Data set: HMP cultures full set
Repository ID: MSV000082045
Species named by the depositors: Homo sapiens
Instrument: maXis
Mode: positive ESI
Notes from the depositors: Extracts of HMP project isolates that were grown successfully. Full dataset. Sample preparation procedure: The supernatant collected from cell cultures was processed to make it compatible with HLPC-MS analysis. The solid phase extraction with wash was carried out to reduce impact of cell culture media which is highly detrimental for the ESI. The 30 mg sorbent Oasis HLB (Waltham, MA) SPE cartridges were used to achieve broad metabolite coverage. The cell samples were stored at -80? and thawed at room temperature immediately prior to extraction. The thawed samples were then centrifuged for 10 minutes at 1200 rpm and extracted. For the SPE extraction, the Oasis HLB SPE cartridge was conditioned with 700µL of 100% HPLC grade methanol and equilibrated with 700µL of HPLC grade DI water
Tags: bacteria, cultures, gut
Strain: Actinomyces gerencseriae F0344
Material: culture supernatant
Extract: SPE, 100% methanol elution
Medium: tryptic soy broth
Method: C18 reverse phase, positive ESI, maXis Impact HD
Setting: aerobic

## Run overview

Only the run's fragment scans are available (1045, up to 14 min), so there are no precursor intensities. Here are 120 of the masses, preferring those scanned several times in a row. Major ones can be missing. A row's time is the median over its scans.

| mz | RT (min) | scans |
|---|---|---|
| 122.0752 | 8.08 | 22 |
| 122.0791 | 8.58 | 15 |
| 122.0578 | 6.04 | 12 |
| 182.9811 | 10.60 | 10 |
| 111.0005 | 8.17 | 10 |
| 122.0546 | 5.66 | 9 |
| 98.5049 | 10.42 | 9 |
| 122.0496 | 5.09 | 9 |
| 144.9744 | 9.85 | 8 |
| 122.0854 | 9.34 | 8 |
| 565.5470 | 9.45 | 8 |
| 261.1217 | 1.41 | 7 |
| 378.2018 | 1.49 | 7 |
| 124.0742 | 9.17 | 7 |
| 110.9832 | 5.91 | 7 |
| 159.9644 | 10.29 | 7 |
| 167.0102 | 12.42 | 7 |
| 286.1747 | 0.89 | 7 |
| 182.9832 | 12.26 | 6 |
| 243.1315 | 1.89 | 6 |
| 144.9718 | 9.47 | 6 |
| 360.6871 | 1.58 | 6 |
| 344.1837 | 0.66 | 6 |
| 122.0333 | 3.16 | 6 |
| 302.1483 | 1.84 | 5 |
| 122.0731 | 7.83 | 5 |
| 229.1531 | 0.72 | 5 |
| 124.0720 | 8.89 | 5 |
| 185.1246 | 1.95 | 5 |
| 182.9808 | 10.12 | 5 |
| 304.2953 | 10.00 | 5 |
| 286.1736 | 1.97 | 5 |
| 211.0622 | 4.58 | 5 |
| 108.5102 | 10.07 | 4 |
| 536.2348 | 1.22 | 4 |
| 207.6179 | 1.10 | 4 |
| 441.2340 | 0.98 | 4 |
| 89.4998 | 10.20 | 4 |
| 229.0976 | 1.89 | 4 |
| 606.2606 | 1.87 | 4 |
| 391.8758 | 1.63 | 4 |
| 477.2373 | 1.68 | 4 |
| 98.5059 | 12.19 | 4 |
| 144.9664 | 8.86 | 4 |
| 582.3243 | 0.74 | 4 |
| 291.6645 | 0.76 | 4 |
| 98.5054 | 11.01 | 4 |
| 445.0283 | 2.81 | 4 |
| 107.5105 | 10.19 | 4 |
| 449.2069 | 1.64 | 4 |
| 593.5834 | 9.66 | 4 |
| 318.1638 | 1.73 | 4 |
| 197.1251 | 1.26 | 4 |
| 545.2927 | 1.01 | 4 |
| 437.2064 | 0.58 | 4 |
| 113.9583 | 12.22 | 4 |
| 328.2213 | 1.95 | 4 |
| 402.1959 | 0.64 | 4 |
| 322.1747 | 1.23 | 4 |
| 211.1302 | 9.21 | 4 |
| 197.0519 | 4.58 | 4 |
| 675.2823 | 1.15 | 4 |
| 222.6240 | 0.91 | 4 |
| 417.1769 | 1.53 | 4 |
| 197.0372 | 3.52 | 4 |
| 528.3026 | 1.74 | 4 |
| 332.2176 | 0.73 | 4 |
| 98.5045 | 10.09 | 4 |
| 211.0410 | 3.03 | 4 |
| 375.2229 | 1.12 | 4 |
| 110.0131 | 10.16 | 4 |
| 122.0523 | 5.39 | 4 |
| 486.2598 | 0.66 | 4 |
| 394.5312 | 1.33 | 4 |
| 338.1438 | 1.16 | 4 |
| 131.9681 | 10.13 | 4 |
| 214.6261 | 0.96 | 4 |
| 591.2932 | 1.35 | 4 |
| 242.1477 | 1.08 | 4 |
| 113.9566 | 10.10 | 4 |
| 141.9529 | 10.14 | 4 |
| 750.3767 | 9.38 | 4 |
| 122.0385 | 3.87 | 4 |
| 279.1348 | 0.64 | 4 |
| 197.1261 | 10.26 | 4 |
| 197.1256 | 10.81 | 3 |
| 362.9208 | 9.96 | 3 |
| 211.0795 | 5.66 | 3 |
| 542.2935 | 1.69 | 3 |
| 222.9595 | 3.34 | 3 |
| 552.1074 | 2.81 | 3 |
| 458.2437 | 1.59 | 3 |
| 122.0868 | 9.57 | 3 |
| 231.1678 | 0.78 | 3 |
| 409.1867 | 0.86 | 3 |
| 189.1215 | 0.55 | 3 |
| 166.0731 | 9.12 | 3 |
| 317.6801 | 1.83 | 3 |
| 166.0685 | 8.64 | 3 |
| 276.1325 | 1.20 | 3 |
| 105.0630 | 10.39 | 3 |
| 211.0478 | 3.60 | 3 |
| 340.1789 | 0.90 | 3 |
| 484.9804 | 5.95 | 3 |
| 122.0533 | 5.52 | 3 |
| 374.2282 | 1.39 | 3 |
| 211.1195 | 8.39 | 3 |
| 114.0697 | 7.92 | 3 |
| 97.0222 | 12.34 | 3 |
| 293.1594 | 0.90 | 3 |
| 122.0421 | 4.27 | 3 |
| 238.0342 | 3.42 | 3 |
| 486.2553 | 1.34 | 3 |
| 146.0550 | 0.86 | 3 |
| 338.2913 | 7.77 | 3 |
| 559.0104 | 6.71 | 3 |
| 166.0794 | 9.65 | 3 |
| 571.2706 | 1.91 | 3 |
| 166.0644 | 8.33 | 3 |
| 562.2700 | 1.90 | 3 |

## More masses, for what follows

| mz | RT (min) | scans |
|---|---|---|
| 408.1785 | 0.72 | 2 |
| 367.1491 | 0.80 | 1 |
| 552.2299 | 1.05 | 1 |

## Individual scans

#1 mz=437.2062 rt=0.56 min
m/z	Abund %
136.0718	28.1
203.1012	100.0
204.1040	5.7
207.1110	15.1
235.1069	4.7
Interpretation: Fragments: 235.1069 C12H15N2O3+, 207.1110 C11H15N2O2+, 203.1012 C8H15N2O4+, 136.0718 C3H10N3O3+. Ion C20H29N4O7+, likely [M+H]+ of C20H28N4O7; structure open. Confidence 0.95.
Structure candidates for C20H28N4O7 [M+H]+, most likely first:
CC(N)C(=O)NC(Cc1ccc(O)cc1)C(=O)N1CCCC1C(=O)NC(CO)C(=O)O (in silico) 21%
other 79%

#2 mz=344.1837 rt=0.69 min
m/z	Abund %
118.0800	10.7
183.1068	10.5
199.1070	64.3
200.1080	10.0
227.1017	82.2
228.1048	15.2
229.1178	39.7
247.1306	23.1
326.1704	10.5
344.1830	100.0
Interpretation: Ion C15H26N3O6+, likely [M+H]+ of C15H25N3O6; structure open. A better scan would help confirm this. Confidence 0.88.

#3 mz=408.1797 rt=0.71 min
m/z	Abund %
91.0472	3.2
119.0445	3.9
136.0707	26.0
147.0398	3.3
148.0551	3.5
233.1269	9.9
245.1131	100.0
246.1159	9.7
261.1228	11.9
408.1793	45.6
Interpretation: Assigned product ions: 261.1228 C14H17N2O3+, 245.1131 C10H17N2O5+, 136.0707 C3H10N3O3+. [M+H]+ of C19H25N3O7; probably Tyr-Pro-Glu, NC(Cc1ccc(O)cc1)C(=O)N1CCCC1C(=O)NC(CCC(=O)O)C(=O)O or a near isomer. Confidence 0.75.

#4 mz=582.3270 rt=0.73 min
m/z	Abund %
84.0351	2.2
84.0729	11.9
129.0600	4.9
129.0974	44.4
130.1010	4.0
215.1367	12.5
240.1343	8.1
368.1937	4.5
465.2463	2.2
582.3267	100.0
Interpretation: Ion C26H44N7O8+, likely [M+H]+ of C26H43N7O8; structure open.

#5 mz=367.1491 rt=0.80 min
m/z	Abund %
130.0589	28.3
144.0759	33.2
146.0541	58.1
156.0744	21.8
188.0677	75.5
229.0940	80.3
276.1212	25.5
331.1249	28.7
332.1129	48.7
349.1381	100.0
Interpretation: Mass differences fit H2O to 349.1381, H2O + NH3 to 332.1129. [M+H]+ of C17H22N2O7, probably 1-beta-D-Glucopyranosyl-L-tryptophan, NC(Cc1cn(C2OC(CO)C(O)C(O)C2O)c2ccccc12)C(=O)O. Confidence 0.82.
Structure candidates for C17H22N2O7 [M+H]+, most likely first:
1-beta-D-Glucopyranosyl-L-tryptophan, NC(Cc1cn(C2OC(CO)C(O)C(O)C2O)c2ccccc12)C(=O)O 82%
NC(Cc1c[nH]c2ccccc12)C(=O)C(=O)C(O)C(O)C(O)C(O)CO 3%
other 15%

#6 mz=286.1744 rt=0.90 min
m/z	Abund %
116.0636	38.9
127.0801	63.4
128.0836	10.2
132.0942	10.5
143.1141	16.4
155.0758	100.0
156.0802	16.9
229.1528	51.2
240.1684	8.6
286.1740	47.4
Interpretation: Peaks explained: 240.1684 C12H22N3O2+, 229.1528 C11H21N2O3+. Ion C13H24N3O4+, likely [M+H]+ of C13H23N3O4; structure open. Some main peaks are unassigned, so the spectrum may be mixed.

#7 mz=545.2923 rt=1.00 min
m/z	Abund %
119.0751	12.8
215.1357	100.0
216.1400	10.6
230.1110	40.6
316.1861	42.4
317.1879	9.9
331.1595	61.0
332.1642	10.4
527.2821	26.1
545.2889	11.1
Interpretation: Assigned product ions: 527.2821 C23H39N6O8+, 331.1595 C13H23N4O6+, 316.1861 C14H26N3O5+. Ion C23H41N6O9+, likely [M+H]+ of C23H40N6O9; structure open. Confidence 0.99. Class: Carboxylic acids and derivatives.
Structure candidates for C23H40N6O9 [M+H]+, most likely first:
CC(C)C(NC(=O)C1CCCN1C(=O)C(NC(=O)C(CCC(N)=O)NC(=O)C(N)C(C)O)C(C)O)C(=O)O (in silico) 19%
other 81%

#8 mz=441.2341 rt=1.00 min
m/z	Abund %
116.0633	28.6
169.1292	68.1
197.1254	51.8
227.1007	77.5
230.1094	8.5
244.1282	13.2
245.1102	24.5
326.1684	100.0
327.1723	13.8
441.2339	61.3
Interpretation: Ion C20H33N4O7+, likely [M+H]+ of C20H32N4O7; structure open. Confidence 0.95.
Structure candidates for C20H32N4O7 [M+H]+, most likely first:
CC(C)C(NC(=O)C1CCCN1)C(=O)NC(CCC(=O)O)C(=O)N1CCCC1C(=O)O (in silico) 14%
other 86%

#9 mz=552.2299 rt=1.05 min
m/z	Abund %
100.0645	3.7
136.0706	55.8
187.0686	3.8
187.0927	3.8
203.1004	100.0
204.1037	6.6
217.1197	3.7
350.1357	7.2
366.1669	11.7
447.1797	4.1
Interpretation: Tentatively CC(NC(=O)C(N)CC(=O)O)C(=O)NC(Cc1ccc(O)cc1)C(=O)N1CCCC1C(=O)NC(CO)C(=O)O or a related isomer (C24H33N5O10, [M+H]+). Confidence 0.51.

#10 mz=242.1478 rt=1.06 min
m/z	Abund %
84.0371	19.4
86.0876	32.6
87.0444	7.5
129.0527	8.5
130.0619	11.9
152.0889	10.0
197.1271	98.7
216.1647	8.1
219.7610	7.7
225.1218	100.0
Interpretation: Mass differences fit NH3 to 225.1218, CH3NO to 197.1271. Ion C11H20N3O3+, likely [M+H]+ of C11H19N3O3; structure open. Confidence 0.71.

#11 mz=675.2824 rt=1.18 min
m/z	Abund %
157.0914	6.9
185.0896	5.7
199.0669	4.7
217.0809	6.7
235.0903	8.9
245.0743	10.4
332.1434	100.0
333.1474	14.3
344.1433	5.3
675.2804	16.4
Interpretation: Ion C27H43N6O14+, likely [M+H]+ of C27H42N6O14; structure open. Confidence 0.98. Class: Polypeptides.

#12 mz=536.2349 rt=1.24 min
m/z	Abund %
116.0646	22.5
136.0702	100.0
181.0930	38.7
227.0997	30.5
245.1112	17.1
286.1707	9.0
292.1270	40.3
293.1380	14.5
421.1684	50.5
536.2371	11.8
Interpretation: Ion C24H34N5O9+, likely [M+H]+ of C24H33N5O9; structure open. Confidence 0.96.
Structure candidates for C24H33N5O9 [M+H]+, most likely first:
NC(=O)CCC(NC(=O)C(N)Cc1ccc(O)cc1)C(=O)NC(CCC(=O)O)C(=O)N1CCCC1C(=O)O (in silico) 19%
other 81%

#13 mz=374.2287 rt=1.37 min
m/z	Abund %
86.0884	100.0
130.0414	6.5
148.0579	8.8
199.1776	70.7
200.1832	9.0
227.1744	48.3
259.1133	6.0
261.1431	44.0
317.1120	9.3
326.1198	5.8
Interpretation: Ion C17H32N3O6+, likely [M+H]+ of C17H31N3O6; structure open. Some main peaks are unassigned, so the spectrum may be mixed.

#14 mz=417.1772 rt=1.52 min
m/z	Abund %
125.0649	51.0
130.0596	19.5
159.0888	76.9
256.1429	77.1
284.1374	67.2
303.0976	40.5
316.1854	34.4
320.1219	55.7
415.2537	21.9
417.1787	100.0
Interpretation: [M+H]+ of C20H24N4O6; probably O=C(O)CC(NC(=O)C(Cc1c[nH]c2ccccc12)NC(=O)C1CCCN1)C(=O)O or a near isomer. Confidence 0.75.

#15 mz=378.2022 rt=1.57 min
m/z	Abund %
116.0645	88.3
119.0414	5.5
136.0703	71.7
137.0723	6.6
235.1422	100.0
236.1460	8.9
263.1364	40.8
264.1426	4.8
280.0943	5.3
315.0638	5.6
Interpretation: Assigned ions: 235.1422 C13H19N2O2+, 136.0703 C3H10N3O3+. Ion C19H28N3O5+, likely [M+H]+ of C19H27N3O5; structure open. Confidence 0.98.
Structure candidates for C19H27N3O5 [M+H]+, most likely first:
Tyr-Val-Pro, CC(C)C(NC(=O)C(N)Cc1ccc(O)cc1)C(=O)N1CCCC1C(=O)O 15%
Val-Tyr-Pro, CC(C)C(N)C(=O)NC(Cc1ccc(O)cc1)C(=O)N1CCCC1C(=O)O 7%
other 78%

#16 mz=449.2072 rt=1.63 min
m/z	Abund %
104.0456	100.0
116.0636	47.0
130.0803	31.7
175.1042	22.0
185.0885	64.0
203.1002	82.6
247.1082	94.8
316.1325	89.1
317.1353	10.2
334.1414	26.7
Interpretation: Tentatively CSCCC(NC(=O)C(NC(=O)C(N)C(C)O)C(C)O)C(=O)N1CCCC1C(=O)O or a related isomer (C18H32N4O7S, [M+H]+). Confidence 0.58.

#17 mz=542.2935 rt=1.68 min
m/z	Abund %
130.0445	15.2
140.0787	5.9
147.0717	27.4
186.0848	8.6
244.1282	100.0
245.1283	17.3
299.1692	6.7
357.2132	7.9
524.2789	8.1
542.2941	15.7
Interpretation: Ion C23H40N7O8+, likely [M+H]+ of C23H39N7O8; structure open. Confidence 0.93.

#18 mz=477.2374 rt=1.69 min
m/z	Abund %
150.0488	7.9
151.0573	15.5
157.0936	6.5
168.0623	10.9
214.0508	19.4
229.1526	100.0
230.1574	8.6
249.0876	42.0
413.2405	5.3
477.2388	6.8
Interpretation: Fragment formulas: 249.0876 C12H13N2O4+, 229.1526 C11H21N2O3+, 151.0573 C9H11S+. Ion C20H37N4O7S+, likely [M+H]+ of C20H36N4O7S; structure open. Confidence 0.90.
Structure candidates for C20H36N4O7S [M+H]+, most likely first:
CCC(C)C(NC(=O)C1CCCN1C(=O)C(CCS(C)=O)NC(=O)C(N)C(C)O)C(=O)O (in silico) 8%
CC(C)CC(NC(=O)C1CCCN1C(=O)C(CCS(C)=O)NC(=O)C(N)C(C)O)C(=O)O (in silico) 3%
other 89%

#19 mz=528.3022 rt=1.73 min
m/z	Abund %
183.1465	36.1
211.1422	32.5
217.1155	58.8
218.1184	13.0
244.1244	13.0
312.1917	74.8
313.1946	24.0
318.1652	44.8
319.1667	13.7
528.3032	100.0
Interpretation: Fragment formulas: 318.1652 C13H24N3O6+, 312.1917 C15H26N3O4+, 244.1244 C5H18N5O6+. Ion C24H42N5O8+, likely [M+H]+ of C24H41N5O8; structure open. Confidence 0.94. Class: Polypeptides.
Structure candidates for C24H41N5O8 [M+H]+, most likely first:
CCC(C)C(NC(=O)C1CCCN1)C(=O)NC(C(=O)N1CCCC1C(=O)NC(C(=O)O)C(C)O)C(C)O (in silico) 8%
CC(C)CC(NC(=O)C1CCCN1)C(=O)NC(C(=O)N1CCCC1C(=O)NC(C(=O)O)C(C)O)C(C)O (in silico) 5%
other 87%

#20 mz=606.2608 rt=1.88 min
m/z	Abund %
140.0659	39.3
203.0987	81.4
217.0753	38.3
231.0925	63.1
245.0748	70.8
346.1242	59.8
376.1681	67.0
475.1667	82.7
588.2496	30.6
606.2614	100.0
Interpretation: Ion C24H40N5O13+, likely [M+H]+ of C24H39N5O13; structure open. Confidence 0.98.

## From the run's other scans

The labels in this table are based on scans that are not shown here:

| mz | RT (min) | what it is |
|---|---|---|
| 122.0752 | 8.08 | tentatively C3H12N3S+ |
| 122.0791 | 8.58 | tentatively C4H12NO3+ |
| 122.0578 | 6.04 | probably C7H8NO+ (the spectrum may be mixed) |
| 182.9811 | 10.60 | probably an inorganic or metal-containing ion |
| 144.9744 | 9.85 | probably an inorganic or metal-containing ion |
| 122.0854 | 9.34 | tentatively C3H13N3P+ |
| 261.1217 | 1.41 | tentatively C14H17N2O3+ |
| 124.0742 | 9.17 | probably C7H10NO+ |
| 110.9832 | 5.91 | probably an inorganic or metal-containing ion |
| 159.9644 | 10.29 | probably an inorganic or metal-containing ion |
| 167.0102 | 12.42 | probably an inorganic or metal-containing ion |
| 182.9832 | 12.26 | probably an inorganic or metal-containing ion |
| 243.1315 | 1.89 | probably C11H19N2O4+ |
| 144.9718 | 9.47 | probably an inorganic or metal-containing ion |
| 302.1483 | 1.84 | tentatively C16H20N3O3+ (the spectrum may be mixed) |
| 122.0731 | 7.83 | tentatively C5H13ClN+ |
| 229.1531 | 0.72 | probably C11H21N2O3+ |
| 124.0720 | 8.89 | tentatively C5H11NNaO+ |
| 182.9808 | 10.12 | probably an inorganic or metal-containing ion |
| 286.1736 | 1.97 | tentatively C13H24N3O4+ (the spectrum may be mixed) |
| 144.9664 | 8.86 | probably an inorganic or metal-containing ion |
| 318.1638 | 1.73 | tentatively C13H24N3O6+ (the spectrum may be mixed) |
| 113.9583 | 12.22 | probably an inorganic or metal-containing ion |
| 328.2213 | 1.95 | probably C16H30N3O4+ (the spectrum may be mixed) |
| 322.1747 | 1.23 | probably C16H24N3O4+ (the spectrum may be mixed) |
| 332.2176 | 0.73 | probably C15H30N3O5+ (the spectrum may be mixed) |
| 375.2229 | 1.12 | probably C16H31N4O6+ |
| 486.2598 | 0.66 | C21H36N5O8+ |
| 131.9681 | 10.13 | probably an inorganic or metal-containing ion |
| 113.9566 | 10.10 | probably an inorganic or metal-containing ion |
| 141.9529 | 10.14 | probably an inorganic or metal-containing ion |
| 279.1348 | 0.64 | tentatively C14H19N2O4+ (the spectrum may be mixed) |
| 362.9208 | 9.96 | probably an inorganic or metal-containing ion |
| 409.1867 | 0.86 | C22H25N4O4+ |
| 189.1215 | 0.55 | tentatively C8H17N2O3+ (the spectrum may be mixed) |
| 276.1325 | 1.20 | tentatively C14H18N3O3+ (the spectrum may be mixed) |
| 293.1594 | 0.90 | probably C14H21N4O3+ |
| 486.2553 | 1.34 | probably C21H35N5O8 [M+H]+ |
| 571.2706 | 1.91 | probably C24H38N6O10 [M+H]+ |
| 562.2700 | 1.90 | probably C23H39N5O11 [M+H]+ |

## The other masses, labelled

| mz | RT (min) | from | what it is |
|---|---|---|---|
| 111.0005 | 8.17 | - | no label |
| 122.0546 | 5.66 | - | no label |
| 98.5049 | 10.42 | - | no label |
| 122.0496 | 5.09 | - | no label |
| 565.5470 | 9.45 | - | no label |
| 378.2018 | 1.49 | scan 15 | probably C19H27N3O5 [M+H]+ |
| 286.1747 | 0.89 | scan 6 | probably C13H23N3O4 [M+H]+ (the spectrum may be mixed) |
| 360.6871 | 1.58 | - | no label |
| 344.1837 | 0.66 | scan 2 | probably C15H25N3O6 [M+H]+ |
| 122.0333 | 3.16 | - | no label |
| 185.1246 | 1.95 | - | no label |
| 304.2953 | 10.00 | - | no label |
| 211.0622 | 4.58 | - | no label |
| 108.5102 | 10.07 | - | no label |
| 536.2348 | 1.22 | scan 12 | probably C24H33N5O9 [M+H]+ |
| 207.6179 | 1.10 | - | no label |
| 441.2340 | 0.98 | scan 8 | probably C20H32N4O7 [M+H]+ |
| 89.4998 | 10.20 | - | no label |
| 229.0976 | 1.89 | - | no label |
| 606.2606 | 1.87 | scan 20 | probably C24H39N5O13 [M+H]+ |
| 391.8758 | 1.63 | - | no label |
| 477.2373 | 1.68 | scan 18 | probably C20H36N4O7S [M+H]+ |
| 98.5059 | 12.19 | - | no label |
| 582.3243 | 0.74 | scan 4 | probably C26H43N7O8 [M+H]+ |
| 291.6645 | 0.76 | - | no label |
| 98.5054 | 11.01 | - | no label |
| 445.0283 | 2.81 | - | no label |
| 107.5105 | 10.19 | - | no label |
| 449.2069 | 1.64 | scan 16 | tentatively CSCCC(NC(=O)C(NC(=O)C(N)C(C)O)C(C)O)C(=O)N1CCCC1C(=O)O or an isomer, C18H32N4O7S [M+H]+ |
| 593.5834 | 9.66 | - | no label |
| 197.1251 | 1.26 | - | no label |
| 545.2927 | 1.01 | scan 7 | probably C23H40N6O9 [M+H]+ |
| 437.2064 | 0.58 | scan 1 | probably C20H28N4O7 [M+H]+ |
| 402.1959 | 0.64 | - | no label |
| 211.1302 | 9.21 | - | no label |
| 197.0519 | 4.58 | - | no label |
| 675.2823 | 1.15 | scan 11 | probably C27H42N6O14 [M+H]+ |
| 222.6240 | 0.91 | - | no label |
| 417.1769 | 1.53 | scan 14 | likely O=C(O)CC(NC(=O)C(Cc1c[nH]c2ccccc12)NC(=O)C1CCCN1)C(=O)O or an isomer, C20H24N4O6 [M+H]+ |
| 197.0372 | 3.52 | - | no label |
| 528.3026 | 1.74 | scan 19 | probably C24H41N5O8 [M+H]+ |
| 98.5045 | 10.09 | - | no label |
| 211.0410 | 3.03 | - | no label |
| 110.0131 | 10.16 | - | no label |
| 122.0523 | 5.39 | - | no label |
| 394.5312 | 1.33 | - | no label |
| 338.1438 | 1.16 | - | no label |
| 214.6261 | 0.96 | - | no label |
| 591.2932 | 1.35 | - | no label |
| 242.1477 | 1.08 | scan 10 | probably C11H19N3O3 [M+H]+ |
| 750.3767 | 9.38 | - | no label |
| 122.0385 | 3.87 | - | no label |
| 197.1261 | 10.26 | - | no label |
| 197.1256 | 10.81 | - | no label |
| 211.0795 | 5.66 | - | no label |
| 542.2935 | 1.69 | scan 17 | probably C23H39N7O8 [M+H]+ |
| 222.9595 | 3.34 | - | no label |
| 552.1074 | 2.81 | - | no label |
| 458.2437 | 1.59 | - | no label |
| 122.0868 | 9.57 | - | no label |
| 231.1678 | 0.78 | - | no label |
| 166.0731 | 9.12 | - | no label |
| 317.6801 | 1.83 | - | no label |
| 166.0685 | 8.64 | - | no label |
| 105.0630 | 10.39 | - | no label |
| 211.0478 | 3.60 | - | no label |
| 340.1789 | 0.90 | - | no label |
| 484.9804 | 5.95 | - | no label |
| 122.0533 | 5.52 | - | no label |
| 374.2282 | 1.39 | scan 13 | probably C17H31N3O6 [M+H]+ (the spectrum may be mixed) |
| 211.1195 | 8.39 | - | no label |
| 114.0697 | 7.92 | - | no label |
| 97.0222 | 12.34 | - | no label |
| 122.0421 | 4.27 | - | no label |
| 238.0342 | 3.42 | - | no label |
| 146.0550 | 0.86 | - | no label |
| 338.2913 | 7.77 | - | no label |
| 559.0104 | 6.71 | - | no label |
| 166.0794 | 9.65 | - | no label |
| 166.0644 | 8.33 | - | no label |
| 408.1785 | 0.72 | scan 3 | likely Tyr-Pro-Glu or an isomer, C19H25N3O7 [M+H]+ |
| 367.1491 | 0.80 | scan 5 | likely 1-beta-D-Glucopyranosyl-L-tryptophan, C17H22N2O7 [M+H]+ |
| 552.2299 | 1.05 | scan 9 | tentatively CC(NC(=O)C(N)CC(=O)O)C(=O)NC(Cc1ccc(O)cc1)C(=O)N1CCCC1C(=O)NC(CO)C(=O)O or an isomer, C24H33N5O10 [M+H]+ |

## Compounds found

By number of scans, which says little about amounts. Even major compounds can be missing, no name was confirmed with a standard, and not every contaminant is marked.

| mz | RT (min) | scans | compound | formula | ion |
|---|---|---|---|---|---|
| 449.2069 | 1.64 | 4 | tentatively CSCCC(NC(=O)C(NC(=O)C(N)C(C)O)C(C)O)C(=O)N1CCCC1C(=O)O or an isomer | C18H32N4O7S | [M+H]+ |
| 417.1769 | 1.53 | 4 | likely O=C(O)CC(NC(=O)C(Cc1c[nH]c2ccccc12)NC(=O)C1CCCN1)C(=O)O or an isomer | C20H24N4O6 | [M+H]+ |
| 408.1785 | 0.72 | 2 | likely Tyr-Pro-Glu or an isomer | C19H25N3O7 | [M+H]+ |
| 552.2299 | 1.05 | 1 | tentatively CC(NC(=O)C(N)CC(=O)O)C(=O)NC(Cc1ccc(O)cc1)C(=O)N1CCCC1C(=O)NC(CO)C(=O)O or an isomer | C24H33N5O10 | [M+H]+ |
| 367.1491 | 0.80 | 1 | likely 1-beta-D-Glucopyranosyl-L-tryptophan | C17H22N2O7 | [M+H]+ |